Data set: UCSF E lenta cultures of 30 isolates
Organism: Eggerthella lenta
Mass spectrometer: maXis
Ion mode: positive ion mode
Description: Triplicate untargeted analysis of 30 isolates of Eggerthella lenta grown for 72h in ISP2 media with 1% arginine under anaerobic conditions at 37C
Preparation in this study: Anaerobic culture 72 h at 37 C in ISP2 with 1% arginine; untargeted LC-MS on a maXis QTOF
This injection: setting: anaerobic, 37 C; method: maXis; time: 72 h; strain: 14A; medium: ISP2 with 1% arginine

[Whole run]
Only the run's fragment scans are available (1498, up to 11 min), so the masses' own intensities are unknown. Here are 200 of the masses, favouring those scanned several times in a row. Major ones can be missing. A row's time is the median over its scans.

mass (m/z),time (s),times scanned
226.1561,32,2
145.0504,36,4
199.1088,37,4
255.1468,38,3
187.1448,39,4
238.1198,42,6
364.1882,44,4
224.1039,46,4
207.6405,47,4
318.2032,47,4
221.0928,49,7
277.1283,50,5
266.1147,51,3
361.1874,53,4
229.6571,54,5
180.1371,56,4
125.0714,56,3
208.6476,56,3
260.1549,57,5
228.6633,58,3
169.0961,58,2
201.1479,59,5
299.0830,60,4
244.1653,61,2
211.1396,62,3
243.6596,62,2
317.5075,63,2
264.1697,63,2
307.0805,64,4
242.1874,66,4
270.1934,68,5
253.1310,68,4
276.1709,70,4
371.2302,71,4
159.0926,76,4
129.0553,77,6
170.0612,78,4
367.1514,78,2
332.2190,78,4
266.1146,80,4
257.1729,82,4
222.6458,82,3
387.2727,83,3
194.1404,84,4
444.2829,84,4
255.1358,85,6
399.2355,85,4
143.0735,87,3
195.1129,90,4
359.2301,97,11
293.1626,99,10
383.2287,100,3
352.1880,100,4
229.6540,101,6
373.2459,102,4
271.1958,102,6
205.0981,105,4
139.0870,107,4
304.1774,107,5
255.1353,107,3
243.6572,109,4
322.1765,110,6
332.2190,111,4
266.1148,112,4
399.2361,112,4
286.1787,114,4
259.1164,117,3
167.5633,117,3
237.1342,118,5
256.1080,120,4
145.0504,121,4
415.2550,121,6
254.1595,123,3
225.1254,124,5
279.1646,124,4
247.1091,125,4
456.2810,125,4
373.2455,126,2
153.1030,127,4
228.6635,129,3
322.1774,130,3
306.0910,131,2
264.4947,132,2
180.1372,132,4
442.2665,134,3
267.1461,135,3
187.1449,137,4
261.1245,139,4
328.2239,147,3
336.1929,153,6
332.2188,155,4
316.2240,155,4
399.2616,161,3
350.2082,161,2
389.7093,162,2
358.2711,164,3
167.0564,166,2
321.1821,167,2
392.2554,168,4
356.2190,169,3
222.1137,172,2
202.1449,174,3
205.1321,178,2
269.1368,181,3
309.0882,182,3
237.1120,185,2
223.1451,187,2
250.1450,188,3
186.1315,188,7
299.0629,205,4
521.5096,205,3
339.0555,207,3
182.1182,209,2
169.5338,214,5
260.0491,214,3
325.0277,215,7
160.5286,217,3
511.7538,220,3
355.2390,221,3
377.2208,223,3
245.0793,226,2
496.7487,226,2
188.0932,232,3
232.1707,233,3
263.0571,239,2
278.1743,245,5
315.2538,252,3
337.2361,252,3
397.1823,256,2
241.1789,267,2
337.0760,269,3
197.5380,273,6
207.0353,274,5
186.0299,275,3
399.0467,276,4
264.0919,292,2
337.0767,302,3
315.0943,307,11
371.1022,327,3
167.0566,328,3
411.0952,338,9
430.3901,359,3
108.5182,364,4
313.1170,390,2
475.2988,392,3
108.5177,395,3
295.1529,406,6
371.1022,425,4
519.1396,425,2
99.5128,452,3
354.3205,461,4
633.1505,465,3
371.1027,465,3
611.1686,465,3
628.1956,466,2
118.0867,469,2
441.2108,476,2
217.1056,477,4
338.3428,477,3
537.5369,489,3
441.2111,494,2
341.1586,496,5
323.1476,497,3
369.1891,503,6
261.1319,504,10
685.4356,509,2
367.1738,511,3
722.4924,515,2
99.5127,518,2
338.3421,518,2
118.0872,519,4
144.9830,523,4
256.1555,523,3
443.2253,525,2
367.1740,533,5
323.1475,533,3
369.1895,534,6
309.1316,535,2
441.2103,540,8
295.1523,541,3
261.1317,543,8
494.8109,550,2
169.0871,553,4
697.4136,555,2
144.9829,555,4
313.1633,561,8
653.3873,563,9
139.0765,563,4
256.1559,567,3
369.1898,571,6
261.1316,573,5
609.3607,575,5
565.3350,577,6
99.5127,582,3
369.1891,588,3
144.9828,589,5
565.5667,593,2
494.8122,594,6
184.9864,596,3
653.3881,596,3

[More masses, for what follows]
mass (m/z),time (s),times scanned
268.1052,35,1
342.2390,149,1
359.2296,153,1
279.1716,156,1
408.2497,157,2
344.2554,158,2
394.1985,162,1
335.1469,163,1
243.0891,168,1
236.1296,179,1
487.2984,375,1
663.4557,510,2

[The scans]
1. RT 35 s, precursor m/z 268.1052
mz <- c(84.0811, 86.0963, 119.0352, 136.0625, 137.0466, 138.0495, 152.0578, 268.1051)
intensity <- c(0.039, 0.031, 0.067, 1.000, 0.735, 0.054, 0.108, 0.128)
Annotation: [M+H]+ of C10H13N5O4, probably Adenosine, Nc1ncnc2c1ncn2C1OC(CO)C(O)C1O. Class: Purine nucleosides.
Annotated peaks:
  119.0352 C5H3N4+
  136.0625 C5H6N5+ protonated adenine
  137.0466 C5H5N4O+
  152.0578 C5H6N5O+
  268.1051 precursor
Chance of each structure for C10H13N5O4 [M+H]+:
  Adenosine, Nc1ncnc2c1ncn2C1OC(CO)C(O)C1O, p=79%
  other, p=21%

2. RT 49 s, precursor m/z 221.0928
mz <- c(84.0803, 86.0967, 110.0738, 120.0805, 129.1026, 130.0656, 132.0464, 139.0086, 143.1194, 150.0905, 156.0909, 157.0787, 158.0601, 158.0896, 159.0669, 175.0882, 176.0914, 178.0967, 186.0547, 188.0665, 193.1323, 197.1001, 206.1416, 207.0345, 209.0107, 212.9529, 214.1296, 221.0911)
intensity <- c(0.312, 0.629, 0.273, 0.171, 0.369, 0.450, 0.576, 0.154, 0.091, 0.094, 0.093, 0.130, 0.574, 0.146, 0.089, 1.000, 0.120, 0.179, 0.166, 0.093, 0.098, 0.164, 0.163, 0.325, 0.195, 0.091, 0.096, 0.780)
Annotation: Likely formula C11H12N2O3 ([M+H]+, ion C11H13N2O3+).

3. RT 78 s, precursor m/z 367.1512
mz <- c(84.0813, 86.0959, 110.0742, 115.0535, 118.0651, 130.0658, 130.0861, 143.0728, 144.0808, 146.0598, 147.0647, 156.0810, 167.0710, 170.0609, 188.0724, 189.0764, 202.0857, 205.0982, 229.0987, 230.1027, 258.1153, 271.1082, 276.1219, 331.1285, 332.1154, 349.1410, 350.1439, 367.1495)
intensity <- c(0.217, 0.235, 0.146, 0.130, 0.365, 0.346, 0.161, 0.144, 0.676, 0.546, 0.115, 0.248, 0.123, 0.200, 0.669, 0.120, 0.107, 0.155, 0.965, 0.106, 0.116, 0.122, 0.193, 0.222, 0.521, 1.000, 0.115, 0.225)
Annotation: [M+H]+ of C17H22N2O7; probably 1-beta-D-Glucopyranosyl-L-tryptophan, NC(Cc1cn(C2OC(CO)C(O)C(O)C2O)c2ccccc12)C(=O)O or a near isomer.
Annotated peaks:
  84.0813 C5H10N+
  86.0959 C5H12N+
  115.0535 C9H7+
  118.0651 C8H8N+
  130.0658 C9H8N+
  130.0861 C6H12NO2+
  143.0728 C10H9N+•
  144.0808 C10H10N+
  146.0598 C9H8NO+
  156.0810 C11H10N+
  167.0710 C9H11O3+
  170.0609 C11H8NO+
  202.0857 C12H12NO2+
  205.0982 C11H13N2O2+
  229.0987 C13H13N2O2+
  271.1082 C15H15N2O3+
  276.1219 C15H18NO4+ loss of C2H5NO3
  331.1285 C17H19N2O5+ loss of 2 H2O
  332.1154 C17H18NO6+ loss of H2O + NH3
  349.1410 C17H21N2O6+ loss of H2O
  367.1495 precursor
Chance of each structure for C17H22N2O7 [M+H]+:
  1-beta-D-Glucopyranosyl-L-tryptophan, NC(Cc1cn(C2OC(CO)C(O)C(O)C2O)c2ccccc12)C(=O)O, p=19%
  Tryptophan 2-C-mannoside, NC(Cc1c(C2OC(CO)C(O)C(O)C2O)[nH]c2ccccc12)C(=O)O, p=11%
  other, p=70%

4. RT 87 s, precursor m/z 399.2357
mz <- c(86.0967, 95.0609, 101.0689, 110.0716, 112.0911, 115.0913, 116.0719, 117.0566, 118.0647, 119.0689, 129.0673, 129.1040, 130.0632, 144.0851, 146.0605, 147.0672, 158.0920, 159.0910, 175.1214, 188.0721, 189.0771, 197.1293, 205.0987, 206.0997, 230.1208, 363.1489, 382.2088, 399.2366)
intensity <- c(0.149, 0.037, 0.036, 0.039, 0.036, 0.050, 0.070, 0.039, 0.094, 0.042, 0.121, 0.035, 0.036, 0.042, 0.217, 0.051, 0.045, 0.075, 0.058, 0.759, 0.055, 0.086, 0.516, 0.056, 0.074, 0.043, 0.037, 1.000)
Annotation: [M+H]+ of C17H30N6O5; a weak lead is Pyroglutamylisoleucylarginine, CCC(C)C(NC(=O)C1CCC(=O)N1)C(=O)NC(CCCN=C(N)N)C(=O)O or something close to it.
Annotated peaks:
  86.0967 C5H12N+
  95.0609 C5H7N2+
  110.0716 C5H8N3+
  118.0647 C8H8N+
  146.0605 C9H8NO+
  147.0672 C7H7N4+
  158.0920 C6H12N3O2+
  159.0910 C10H11N2+
  188.0721 C11H10NO2+
  197.1293 C10H17N2O2+
  205.0987 C11H13N2O2+
  382.2088 C17H28N5O5+ loss of NH3
  399.2366 precursor

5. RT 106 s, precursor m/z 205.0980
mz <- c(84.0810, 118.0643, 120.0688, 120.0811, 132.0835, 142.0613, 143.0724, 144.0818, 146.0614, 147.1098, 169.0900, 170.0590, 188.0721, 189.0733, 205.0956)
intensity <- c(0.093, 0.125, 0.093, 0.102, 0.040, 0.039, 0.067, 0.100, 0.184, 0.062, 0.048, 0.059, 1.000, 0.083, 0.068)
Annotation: Formula C11H12N2O2, ion [M+H]+. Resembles Tryptophan (NC(Cc1c[nH]c2ccccc12)C(=O)O) but not peak for peak; possibly an isomer. The spectrum does not separate it from O=C(O)CNCc1c[nH]c2ccccc12.
Annotated peaks:
  118.0643 C8H8N+ loss of C3H5NO2
  144.0818 C10H10N+ loss of CH3NO2
  188.0721 C11H10NO2+ loss of NH3

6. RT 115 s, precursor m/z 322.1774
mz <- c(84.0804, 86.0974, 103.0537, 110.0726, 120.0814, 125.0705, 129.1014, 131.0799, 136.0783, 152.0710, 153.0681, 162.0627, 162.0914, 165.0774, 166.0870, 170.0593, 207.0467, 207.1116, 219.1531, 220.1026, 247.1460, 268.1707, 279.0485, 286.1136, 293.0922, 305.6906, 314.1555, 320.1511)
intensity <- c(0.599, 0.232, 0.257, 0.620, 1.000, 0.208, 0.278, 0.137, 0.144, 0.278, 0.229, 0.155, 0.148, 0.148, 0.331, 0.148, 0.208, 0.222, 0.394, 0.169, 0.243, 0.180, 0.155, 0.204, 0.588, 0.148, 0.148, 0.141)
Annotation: Likely formula C16H23N3O4 ([M+H]+, ion C16H24N3O4+).
Annotated peaks:
  84.0804 C5H10N+
  86.0974 C5H12N+
  103.0537 C8H7+
  120.0814 C8H10N+
  125.0705 C6H9N2O+
  152.0710 C8H10NO2+
  162.0914 C10H12NO+
  166.0870 C9H12NO2+
  170.0593 C11H8NO+
  247.1460 C14H19N2O2+ loss of C2H5NO2

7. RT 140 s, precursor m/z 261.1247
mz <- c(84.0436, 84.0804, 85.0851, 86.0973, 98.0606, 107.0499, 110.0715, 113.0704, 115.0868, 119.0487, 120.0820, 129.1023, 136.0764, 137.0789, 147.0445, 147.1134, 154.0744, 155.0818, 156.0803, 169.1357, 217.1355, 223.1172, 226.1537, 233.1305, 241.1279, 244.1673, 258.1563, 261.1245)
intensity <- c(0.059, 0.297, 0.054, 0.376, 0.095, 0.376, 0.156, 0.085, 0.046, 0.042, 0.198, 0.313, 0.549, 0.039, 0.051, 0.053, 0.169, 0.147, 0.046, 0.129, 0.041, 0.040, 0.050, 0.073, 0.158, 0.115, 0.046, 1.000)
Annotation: [M+H]+ of C14H16N2O3; a weak lead is cyclo(tyrosyl-prolyl), O=C1NC(Cc2ccc(O)cc2)C(=O)N2CCCC12 or something close to it.
Annotated peaks:
  84.0436 C4H6NO+
  84.0804 C5H10N+
  86.0973 C5H12N+
  98.0606 C5H8NO+
  107.0499 C7H7O+
  113.0704 C5H9N2O+
  115.0868 C5H11N2O+
  119.0487 C8H7O+
  120.0820 C8H10N+
  129.1023 C6H13N2O+
  136.0764 C8H10NO+
  147.0445 C9H7O2+
  154.0744 C7H10N2O2+•
  155.0818 C7H11N2O2+
  261.1245 precursor

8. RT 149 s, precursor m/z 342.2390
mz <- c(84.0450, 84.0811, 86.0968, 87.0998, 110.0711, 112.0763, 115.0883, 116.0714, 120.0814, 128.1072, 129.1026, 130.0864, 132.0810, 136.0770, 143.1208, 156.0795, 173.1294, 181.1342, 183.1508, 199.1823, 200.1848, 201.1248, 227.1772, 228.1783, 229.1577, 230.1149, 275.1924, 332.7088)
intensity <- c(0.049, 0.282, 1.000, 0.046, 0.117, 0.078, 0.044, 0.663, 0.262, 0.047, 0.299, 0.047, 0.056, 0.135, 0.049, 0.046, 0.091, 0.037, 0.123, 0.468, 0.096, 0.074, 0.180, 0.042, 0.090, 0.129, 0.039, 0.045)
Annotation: [M+H]+ of C17H31N3O4; a weak lead is diprotin A, CCC(C)C(N)C(=O)N1CCCC1C(=O)NC(C(=O)O)C(C)CC or something close to it. A better scan would help confirm this.
Annotated peaks:
  84.0450 C4H6NO+
  84.0811 C5H10N+
  86.0968 C5H12N+
  110.0711 C5H8N3+
  112.0763 C6H10NO+
  116.0714 C5H10NO2+
  120.0814 C8H10N+
  128.1072 C7H14NO+
  129.1026 C6H13N2O+
  130.0864 C6H12NO2+
  132.0810 C9H10N+
  173.1294 C8H17N2O2+
  201.1248 C9H17N2O3+
  227.1772 C12H23N2O2+
  230.1149 C9H16N3O4+
Chance of each structure for C17H31N3O4 [M+H]+:
  diprotin A, CCC(C)C(N)C(=O)N1CCCC1C(=O)NC(C(=O)O)C(C)CC, p=13%
  other, p=87%

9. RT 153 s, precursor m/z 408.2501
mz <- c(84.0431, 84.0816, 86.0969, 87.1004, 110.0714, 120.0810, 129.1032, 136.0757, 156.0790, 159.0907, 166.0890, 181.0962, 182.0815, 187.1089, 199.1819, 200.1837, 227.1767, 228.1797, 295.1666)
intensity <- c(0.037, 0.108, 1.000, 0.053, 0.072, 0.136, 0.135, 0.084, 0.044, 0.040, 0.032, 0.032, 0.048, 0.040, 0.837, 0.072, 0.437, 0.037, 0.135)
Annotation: [M+H]+ of C21H33N3O5; probably Leu-Leu-Tyr, CC(C)CC(N)C(=O)NC(CC(C)C)C(=O)NC(Cc1ccc(O)cc1)C(=O)O or a near isomer.
Annotated peaks:
  84.0816 C5H10N+
  86.0969 C5H12N+
  110.0714 C5H8N3+
  120.0810 C8H10N+
  129.1032 C6H13N2O+
  136.0757 C8H10NO+
  182.0815 C9H12NO3+
  199.1819 C11H23N2O+
  227.1767 C12H23N2O2+
  295.1666 C15H23N2O4+
Chance of each structure for C21H33N3O5 [M+H]+:
  Leu-Leu-Tyr, CC(C)CC(N)C(=O)NC(CC(C)C)C(=O)NC(Cc1ccc(O)cc1)C(=O)O, p=7%
  Leu-Ile-Tyr, CCC(C)C(NC(=O)C(N)CC(C)C)C(=O)NC(Cc1ccc(O)cc1)C(=O)O, p=5%
  Ile-Leu-Tyr, CCC(C)C(N)C(=O)NC(CC(C)C)C(=O)NC(Cc1ccc(O)cc1)C(=O)O, p=3%
  other, p=85%

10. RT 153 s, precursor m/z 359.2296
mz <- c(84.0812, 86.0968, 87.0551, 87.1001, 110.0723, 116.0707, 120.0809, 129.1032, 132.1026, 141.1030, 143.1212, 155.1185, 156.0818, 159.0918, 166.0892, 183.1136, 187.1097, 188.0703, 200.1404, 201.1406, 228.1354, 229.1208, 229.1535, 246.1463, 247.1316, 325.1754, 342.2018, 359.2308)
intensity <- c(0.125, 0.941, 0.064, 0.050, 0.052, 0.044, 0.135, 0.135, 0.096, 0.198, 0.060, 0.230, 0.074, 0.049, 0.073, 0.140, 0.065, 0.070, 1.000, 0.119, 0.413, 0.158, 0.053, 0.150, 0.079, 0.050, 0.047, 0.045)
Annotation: [M+H]+ of C16H30N4O5; a weak lead is Asn-Leu-Ile, CCC(C)C(NC(=O)C(CC(C)C)NC(=O)C(N)CC(N)=O)C(=O)O or something close to it.
Annotated peaks:
  84.0812 C5H10N+
  86.0968 C5H12N+
  87.0551 C3H7N2O+
  110.0723 C5H8N3+
  116.0707 C5H10NO2+
  120.0809 C8H10N+
  129.1032 C6H13N2O+
  132.1026 C6H14NO2+
  141.1030 C7H13N2O+
  155.1185 C8H15N2O+
  156.0818 C11H10N+
  159.0918 C10H11N2+
  183.1136 C9H15N2O2+
  188.0703 C11H10NO2+
  200.1404 C9H18N3O2+
  228.1354 C10H18N3O3+
  229.1208 C13H15N3O+•
  246.1463 C10H20N3O4+
  342.2018 C16H28N3O5+ loss of NH3
  359.2308 precursor

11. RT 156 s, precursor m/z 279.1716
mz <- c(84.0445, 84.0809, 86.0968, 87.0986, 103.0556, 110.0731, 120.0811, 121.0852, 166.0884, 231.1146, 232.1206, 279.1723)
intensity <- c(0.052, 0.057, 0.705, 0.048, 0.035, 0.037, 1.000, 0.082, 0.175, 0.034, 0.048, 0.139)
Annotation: Level 3: C15H22N2O3 | [M+H]+ | H-Leu-Phe-OH or isomer | CC(C)CC(N)C(=O)NC(Cc1ccccc1)C(=O)O.
Annotated peaks:
  84.0809 C5H10N+
  86.0968 C5H12N+
  120.0811 C8H10N+
  279.1723 precursor

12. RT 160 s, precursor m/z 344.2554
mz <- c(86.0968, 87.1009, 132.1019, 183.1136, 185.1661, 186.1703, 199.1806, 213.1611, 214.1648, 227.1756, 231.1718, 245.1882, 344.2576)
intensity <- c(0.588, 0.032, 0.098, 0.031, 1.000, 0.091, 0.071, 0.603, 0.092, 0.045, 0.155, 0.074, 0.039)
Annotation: [M+H]+ of C17H33N3O4; a weak lead is Ile-Val-Leu, CCC(C)C(N)C(=O)NC(C(=O)NC(CC(C)C)C(=O)O)C(C)C or something close to it.
Annotated peaks:
  86.0968 C5H12N+
  132.1019 C6H14NO2+
  185.1661 C10H21N2O+
  199.1806 C11H23N2O+
  213.1611 C11H21N2O2+
  227.1756 C12H23N2O2+
  231.1718 C11H23N2O3+
  344.2576 precursor

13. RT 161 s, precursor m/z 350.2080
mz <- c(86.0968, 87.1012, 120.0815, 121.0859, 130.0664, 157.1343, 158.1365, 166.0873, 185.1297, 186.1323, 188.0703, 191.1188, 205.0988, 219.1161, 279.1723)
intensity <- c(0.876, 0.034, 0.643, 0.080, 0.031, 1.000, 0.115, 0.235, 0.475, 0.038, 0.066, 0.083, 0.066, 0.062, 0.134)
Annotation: [M+H]+ of C18H27N3O4; a weak lead is Ala-Leu-Phe, CC(C)CC(NC(=O)C(C)N)C(=O)NC(Cc1ccccc1)C(=O)O or something close to it.
Annotated peaks:
  86.0968 C5H12N+
  120.0815 C8H10N+
  157.1343 C8H17N2O+
  166.0873 C9H12NO2+
  185.1297 C9H17N2O2+
  188.0703 C11H10NO2+
  191.1188 C11H15N2O+
  205.0988 C11H13N2O2+
  219.1161 C17H15+
  279.1723 C15H23N2O3+ loss of C3H5NO
Chance of each structure for C18H27N3O4 [M+H]+:
  Ala-Leu-Phe, CC(C)CC(NC(=O)C(C)N)C(=O)NC(Cc1ccccc1)C(=O)O, p=40%
  Ala-Ile-Phe, CCC(C)C(NC(=O)C(C)N)C(=O)NC(Cc1ccccc1)C(=O)O, p=4%
  Ala-Phe-Leu, CC(C)CC(NC(=O)C(Cc1ccccc1)NC(=O)C(C)N)C(=O)O, p=3%
  other, p=53%

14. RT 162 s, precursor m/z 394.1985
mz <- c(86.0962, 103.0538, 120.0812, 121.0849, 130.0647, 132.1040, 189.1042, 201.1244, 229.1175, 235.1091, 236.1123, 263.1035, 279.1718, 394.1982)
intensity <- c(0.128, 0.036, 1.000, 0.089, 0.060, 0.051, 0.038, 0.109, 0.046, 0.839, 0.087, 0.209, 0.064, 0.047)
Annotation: [M+H]+ of C19H27N3O6; a weak lead is Leu-Phe-Asp, CC(C)CC(N)C(=O)NC(Cc1ccccc1)C(=O)NC(CC(=O)O)C(=O)O or something close to it.
Annotated peaks:
  86.0962 C5H12N+
  120.0812 C8H10N+
  130.0647 C9H8N+
  201.1244 C9H17N2O3+
  229.1175 C10H17N2O4+
  235.1091 C12H15N2O3+
  263.1035 C13H15N2O4+
  279.1718 C15H23N2O3+
  394.1982 precursor

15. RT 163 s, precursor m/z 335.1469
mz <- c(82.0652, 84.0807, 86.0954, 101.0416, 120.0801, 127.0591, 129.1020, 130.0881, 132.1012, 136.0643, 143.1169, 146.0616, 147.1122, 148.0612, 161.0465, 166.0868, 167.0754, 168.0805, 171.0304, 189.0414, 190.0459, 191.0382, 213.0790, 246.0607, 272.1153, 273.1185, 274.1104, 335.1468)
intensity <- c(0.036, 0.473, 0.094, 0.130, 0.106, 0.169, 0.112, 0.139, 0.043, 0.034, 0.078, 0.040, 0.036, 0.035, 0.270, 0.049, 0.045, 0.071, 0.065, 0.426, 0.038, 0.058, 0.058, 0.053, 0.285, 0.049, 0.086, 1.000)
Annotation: [M+H]+ of C14H26N2O3S2; best candidate, uncertain: Lipoyllysine, NC(CCCCNC(=O)CCCCC1CCSS1)C(=O)O.
Annotated peaks:
  82.0652 C5H8N+
  84.0807 C5H10N+
  101.0416 C5H9S+
  120.0801 C8H10N+
  129.1020 C6H13N2O+
  132.1012 C6H14NO2+
  147.1122 C6H15N2O2+
  161.0465 C7H13S2+
  166.0868 C9H12NO2+
  168.0805 C12H10N+
  171.0304 C8H11S2+
  189.0414 C8H13OS2+
  246.0607 C10H16NO2S2+ loss of C4H11NO
  272.1153 C13H22NOS2+ loss of CH5NO2
  335.1468 precursor
Chance of each structure for C14H26N2O3S2 [M+H]+:
  Lipoyllysine, NC(CCCCNC(=O)CCCCC1CCSS1)C(=O)O, p=56%
  other, p=44%

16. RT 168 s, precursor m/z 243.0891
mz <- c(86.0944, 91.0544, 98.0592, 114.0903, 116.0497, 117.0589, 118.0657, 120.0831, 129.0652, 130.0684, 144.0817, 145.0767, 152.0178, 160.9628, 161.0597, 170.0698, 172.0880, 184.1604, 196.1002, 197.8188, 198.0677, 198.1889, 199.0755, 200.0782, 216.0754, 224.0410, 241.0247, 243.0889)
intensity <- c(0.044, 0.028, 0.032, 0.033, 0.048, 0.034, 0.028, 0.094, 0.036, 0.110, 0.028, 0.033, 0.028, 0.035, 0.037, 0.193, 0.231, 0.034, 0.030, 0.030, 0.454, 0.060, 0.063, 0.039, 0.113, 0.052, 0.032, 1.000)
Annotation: [M+H]+ of C12H10N4O2; best candidate, uncertain: lumichrome, Cc1cc2nc3[nH]c(=O)[nH]c(=O)c3nc2cc1C.
Annotated peaks:
  91.0544 C7H7+
  116.0497 C8H6N+
  118.0657 C8H8N+
  144.0817 C10H10N+ loss of C2HN3O2
  145.0767 C9H9N2+ loss of C3H2N2O2
  161.0597 C10H9O2+ loss of C2H2N4
  172.0880 C10H10N3+ loss of C2HNO2
  198.0677 C11H8N3O+ loss of CH3NO
  199.0755 C11H9N3O+•
  243.0889 precursor
Chance of each structure for C12H10N4O2 [M+H]+:
  lumichrome, Cc1cc2nc3[nH]c(=O)[nH]c(=O)c3nc2cc1C, p=61%
  6,7-dimethyl-1H-benzo[g]pteridine-2,4-dione, Cc1ccc2nc3[nH]c(=O)[nH]c(=O)c3nc2c1C, p=3%
  other, p=36%

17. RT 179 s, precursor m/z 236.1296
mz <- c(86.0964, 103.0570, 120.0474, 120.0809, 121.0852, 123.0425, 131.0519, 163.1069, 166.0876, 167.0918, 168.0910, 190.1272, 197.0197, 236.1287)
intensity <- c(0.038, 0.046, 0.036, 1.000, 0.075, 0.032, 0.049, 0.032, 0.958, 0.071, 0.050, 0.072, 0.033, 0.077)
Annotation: [M+H]+ of C13H17NO3: Phe-C4:0, CCCC(=O)NC(Cc1ccccc1)C(=O)O, or an isomer much like it. Class: Carboxylic acids and derivatives. A better scan would help confirm this.
Annotated peaks:
  120.0809 C8H10N+
  166.0876 C9H12NO2+ loss of C4H6O
  236.1287 precursor
Chance of each structure for C13H17NO3 [M+H]+:
  Phe-C4:0, CCCC(=O)NC(Cc1ccccc1)C(=O)O, p=20%
  2-(2-methylpropanoylamino)-3-phenylpropanoic acid, CC(C)C(=O)NC(Cc1ccccc1)C(=O)O, p=7%
  other, p=73%

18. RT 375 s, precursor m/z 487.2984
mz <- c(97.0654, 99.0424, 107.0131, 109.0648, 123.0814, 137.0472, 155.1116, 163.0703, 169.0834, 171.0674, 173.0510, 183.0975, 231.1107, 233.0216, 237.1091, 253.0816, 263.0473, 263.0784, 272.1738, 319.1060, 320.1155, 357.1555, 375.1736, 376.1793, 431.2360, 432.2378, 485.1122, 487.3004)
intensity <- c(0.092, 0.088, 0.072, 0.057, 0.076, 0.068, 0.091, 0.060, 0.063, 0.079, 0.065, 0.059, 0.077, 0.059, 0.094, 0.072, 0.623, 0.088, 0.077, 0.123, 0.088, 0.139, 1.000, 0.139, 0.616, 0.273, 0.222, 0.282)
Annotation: [M+H]+ of C29H43O4P; best candidate, uncertain: CC(C)(C)c1cc2c(c(C(C)(C)C)c1)OP(=O)(O)Oc1c(cc(C(C)(C)C)cc1C(C)(C)C)C2.
Annotated peaks:
  97.0654 C6H9O+
  109.0648 C7H9O+
  123.0814 C8H11O+
  263.0473 C13H12O4P+
  375.1736 C21H28O4P+
  431.2360 C25H36O4P+ loss of C4H8
  487.3004 precursor
Chance of each structure for C29H43O4P [M+H]+:
  CC(C)(C)c1cc2c(c(C(C)(C)C)c1)OP(=O)(O)Oc1c(cc(C(C)(C)C)cc1C(C)(C)C)C2, p=50%
  other, p=50%

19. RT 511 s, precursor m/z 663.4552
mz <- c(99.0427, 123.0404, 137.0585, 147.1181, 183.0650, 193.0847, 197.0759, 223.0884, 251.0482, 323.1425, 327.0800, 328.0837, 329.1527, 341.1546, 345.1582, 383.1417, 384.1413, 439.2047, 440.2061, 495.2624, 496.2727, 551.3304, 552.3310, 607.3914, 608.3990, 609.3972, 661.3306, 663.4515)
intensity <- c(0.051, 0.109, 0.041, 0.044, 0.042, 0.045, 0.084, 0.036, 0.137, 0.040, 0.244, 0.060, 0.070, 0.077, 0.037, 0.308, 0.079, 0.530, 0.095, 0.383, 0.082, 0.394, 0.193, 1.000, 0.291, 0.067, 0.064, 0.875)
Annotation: C42H63O4P, [M+H]+: Tris(2,4-di-tert-butylphenyl)phosphate or an isomer (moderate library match). CC(C)(C)c1ccc(OP(=O)(Oc2ccc(C(C)(C)C)cc2C(C)(C)C)Oc2ccc(C(C)(C)C)cc2C(C)(C)C)c(C(C)(C)C)c1.
Annotated peaks:
  383.1417 C22H24O4P+
  439.2047 C26H32O4P+
  551.3304 C34H48O4P+
  607.3914 C38H56O4P+ loss of C4H8
  608.3990 C38H57O4P+•
  663.4515 precursor

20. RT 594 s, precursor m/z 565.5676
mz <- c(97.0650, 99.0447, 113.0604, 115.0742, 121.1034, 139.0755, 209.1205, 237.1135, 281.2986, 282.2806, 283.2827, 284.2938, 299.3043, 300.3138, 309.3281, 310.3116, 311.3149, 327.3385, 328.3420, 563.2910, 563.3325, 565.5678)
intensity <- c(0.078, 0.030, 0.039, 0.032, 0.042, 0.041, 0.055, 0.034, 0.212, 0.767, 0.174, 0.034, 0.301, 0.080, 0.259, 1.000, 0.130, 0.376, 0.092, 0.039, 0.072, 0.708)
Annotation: [M+H]+ of C36H72N2O2; probably N-[2-(hexadecanoylamino)ethyl]octadecanamide, CCCCCCCCCCCCCCCCCC(=O)NCCNC(=O)CCCCCCCCCCCCCCC or a near isomer.
Annotated peaks:
  97.0650 C6H9O+
  139.0755 C8H11O2+
  282.2806 C18H36NO+
  309.3281 C20H41N2+
  310.3116 C20H40NO+
  327.3385 C20H43N2O+
  565.5678 precursor

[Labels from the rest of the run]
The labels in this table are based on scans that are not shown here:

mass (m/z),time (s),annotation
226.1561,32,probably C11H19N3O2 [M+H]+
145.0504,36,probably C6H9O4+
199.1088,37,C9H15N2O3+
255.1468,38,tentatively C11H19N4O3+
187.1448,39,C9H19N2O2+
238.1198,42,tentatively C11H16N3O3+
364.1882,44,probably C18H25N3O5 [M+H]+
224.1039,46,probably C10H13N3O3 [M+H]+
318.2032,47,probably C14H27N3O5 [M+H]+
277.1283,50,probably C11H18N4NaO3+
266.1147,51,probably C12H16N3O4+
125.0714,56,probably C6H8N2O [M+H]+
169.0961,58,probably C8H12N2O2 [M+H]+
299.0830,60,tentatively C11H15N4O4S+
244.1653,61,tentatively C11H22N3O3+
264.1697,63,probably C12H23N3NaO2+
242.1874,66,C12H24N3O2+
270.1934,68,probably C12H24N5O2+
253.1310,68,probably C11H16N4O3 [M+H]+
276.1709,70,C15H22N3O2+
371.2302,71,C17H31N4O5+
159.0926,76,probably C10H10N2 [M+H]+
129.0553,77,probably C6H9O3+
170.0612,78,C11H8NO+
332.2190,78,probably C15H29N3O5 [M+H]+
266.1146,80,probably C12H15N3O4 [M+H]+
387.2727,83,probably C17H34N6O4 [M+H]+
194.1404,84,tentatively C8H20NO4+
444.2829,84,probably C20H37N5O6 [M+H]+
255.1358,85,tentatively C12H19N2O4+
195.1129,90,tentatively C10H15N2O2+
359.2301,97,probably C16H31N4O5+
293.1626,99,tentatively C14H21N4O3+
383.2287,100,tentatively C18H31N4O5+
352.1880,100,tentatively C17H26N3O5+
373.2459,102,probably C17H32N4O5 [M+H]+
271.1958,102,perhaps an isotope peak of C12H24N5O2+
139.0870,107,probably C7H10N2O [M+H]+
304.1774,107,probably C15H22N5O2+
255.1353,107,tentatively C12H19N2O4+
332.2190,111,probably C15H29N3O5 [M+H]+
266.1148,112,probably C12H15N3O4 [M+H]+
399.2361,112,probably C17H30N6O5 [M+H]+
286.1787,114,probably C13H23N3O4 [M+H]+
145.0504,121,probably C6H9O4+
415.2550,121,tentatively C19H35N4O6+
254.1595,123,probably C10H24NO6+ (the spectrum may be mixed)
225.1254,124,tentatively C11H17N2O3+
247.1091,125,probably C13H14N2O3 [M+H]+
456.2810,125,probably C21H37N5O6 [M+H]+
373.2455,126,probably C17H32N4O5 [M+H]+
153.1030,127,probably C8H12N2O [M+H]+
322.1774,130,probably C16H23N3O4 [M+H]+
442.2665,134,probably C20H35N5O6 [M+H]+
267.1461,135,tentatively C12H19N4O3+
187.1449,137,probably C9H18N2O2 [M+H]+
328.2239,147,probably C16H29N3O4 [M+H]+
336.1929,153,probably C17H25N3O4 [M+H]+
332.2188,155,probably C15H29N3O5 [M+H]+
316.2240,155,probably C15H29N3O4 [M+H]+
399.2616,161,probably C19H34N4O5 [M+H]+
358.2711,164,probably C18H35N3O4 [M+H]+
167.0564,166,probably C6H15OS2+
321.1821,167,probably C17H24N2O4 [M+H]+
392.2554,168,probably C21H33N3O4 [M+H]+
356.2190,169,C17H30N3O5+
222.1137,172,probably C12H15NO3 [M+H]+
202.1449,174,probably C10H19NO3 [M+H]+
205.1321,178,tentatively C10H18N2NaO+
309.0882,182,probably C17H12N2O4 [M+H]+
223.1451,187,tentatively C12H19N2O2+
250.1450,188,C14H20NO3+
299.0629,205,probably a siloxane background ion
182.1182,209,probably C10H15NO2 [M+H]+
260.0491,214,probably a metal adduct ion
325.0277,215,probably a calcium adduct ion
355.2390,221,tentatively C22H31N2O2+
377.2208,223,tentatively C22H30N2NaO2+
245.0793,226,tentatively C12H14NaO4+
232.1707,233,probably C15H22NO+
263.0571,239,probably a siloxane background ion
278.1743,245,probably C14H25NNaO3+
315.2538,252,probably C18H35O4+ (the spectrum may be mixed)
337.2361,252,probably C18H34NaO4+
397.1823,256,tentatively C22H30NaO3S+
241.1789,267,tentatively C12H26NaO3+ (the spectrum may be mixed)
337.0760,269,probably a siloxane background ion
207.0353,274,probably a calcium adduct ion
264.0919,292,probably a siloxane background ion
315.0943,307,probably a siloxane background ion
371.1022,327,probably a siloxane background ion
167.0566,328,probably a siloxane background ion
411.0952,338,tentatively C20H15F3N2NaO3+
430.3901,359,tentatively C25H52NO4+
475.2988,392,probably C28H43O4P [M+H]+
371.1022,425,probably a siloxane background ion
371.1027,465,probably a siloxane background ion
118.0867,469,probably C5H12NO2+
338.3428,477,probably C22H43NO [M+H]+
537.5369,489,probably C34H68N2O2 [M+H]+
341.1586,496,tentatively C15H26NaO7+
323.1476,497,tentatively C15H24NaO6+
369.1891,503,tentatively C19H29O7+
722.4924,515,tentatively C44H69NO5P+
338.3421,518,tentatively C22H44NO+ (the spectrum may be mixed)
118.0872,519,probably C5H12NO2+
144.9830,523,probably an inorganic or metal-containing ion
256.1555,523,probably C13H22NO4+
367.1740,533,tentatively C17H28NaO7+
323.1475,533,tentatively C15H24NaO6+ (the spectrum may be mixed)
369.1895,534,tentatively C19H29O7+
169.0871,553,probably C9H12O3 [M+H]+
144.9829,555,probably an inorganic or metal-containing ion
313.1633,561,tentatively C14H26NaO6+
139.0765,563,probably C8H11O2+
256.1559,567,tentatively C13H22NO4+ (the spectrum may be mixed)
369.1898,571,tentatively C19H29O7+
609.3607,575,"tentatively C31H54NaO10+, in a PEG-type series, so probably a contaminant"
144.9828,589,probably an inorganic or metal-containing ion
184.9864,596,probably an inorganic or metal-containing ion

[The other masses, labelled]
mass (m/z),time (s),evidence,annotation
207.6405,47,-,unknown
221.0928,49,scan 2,probably C11H12N2O3 [M+H]+
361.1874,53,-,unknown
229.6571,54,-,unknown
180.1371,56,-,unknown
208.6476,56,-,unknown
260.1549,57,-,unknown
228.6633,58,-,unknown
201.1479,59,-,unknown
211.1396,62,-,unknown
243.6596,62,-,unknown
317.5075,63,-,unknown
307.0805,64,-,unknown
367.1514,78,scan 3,"likely 1-beta-D-Glucopyranosyl-L-tryptophan or an isomer, C17H22N2O7 [M+H]+"
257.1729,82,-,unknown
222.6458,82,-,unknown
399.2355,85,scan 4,"tentatively Pyroglutamylisoleucylarginine or an isomer, C17H30N6O5 [M+H]+"
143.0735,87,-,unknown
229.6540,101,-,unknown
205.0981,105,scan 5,"tentatively Tryptophan or an isomer, C11H12N2O2 [M+H]+"
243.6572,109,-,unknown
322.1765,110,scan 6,probably C16H23N3O4 [M+H]+
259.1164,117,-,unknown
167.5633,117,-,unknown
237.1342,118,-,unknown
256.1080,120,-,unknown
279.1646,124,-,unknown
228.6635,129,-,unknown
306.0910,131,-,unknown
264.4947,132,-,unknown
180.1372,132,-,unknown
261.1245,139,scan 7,"tentatively cyclo(tyrosyl-prolyl) or an isomer, C14H16N2O3 [M+H]+"
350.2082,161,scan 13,"tentatively Ala-Leu-Phe or an isomer, C18H27N3O4 [M+H]+"
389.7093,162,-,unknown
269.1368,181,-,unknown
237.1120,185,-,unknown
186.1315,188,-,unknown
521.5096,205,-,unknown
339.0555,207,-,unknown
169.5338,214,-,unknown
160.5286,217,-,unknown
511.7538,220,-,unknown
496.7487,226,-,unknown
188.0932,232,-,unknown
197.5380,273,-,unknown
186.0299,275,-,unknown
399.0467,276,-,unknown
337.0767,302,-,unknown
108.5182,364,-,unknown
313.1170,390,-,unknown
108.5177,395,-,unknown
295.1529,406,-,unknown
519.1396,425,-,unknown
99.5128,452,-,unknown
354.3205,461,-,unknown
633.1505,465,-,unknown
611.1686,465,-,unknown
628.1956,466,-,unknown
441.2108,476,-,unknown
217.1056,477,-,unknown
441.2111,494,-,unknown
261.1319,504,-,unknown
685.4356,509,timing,"probably [M+Na]+ of the molecule that gives 663.4557 (tentatively Tris(2,4-di-tert-butylphenyl)phosphate or an isomer), usually a lab contaminant"
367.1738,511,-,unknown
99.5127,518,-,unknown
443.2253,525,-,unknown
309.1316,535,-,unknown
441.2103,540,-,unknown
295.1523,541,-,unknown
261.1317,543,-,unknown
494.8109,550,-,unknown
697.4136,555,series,"probably an ethoxylated polymer, one of a series with steps of C2H4O"
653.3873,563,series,"probably an ethoxylated polymer, one of a series with steps of C2H4O"
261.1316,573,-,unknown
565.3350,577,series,"probably an ethoxylated polymer, one of a series with steps of C2H4O"
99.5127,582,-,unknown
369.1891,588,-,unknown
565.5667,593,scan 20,"likely N-[2-(hexadecanoylamino)ethyl]octadecanamide or an isomer, C36H72N2O2 [M+H]+, usually a lab contaminant"
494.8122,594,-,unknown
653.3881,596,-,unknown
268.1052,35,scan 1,"likely Adenosine, C10H13N5O4 [M+H]+"
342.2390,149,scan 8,"tentatively diprotin A or an isomer, C17H31N3O4 [M+H]+"
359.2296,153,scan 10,"tentatively Asn-Leu-Ile or an isomer, C16H30N4O5 [M+H]+"
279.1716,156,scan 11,"tentatively H-Leu-Phe-OH or an isomer, C15H22N2O3 [M+H]+"
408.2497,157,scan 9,"likely Leu-Leu-Tyr or an isomer, C21H33N3O5 [M+H]+"
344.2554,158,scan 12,"tentatively Ile-Val-Leu or an isomer, C17H33N3O4 [M+H]+"
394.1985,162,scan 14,"tentatively Leu-Phe-Asp or an isomer, C19H27N3O6 [M+H]+"
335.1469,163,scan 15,"tentatively Lipoyllysine, C14H26N2O3S2 [M+H]+"
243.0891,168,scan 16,"tentatively lumichrome, C12H10N4O2 [M+H]+"
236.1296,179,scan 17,"likely Phe-C4:0 or an isomer, C13H17NO3 [M+H]+"
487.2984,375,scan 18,"tentatively CC(C)(C)c1cc2c(c(C(C)(C)C)c1)OP(=O)(O)Oc1c(cc(C(C)(C)C)cc1C(C)(C)C)C2, C29H43O4P [M+H]+, usually a lab contaminant"
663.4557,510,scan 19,"tentatively Tris(2,4-di-tert-butylphenyl)phosphate or an isomer, C42H63O4P [M+H]+, usually a lab contaminant"

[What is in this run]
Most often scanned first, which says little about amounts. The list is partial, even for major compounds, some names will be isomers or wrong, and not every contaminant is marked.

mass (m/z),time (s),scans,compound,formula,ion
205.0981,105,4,tentatively Tryptophan or an isomer,C11H12N2O2,[M+H]+
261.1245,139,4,tentatively cyclo(tyrosyl-prolyl) or an isomer,C14H16N2O3,[M+H]+
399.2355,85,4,tentatively Pyroglutamylisoleucylarginine or an isomer,C17H30N6O5,[M+H]+
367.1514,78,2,likely 1-beta-D-Glucopyranosyl-L-tryptophan or an isomer,C17H22N2O7,[M+H]+
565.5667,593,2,"likely N-[2-(hexadecanoylamino)ethyl]octadecanamide or an isomer, usually a lab contaminant",C36H72N2O2,[M+H]+
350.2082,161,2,tentatively Ala-Leu-Phe or an isomer,C18H27N3O4,[M+H]+
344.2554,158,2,tentatively Ile-Val-Leu or an isomer,C17H33N3O4,[M+H]+
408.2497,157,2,likely Leu-Leu-Tyr or an isomer,C21H33N3O5,[M+H]+
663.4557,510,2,"tentatively Tris(2,4-di-tert-butylphenyl)phosphate or an isomer, usually a lab contaminant",C42H63O4P,[M+H]+
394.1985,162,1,tentatively Leu-Phe-Asp or an isomer,C19H27N3O6,[M+H]+
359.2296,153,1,tentatively Asn-Leu-Ile or an isomer,C16H30N4O5,[M+H]+
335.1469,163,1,tentatively Lipoyllysine,C14H26N2O3S2,[M+H]+
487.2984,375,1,"tentatively CC(C)(C)c1cc2c(c(C(C)(C)C)c1)OP(=O)(O)Oc1c(cc(C(C)(C)C)cc1C(C)(C)C)C2, usually a lab contaminant",C29H43O4P,[M+H]+
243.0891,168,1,tentatively lumichrome,C12H10N4O2,[M+H]+
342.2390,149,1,tentatively diprotin A or an isomer,C17H31N3O4,[M+H]+
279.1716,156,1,tentatively H-Leu-Phe-OH or an isomer,C15H22N2O3,[M+H]+
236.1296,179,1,likely Phe-C4:0 or an isomer,C13H17NO3,[M+H]+
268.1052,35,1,likely Adenosine,C10H13N5O4,[M+H]+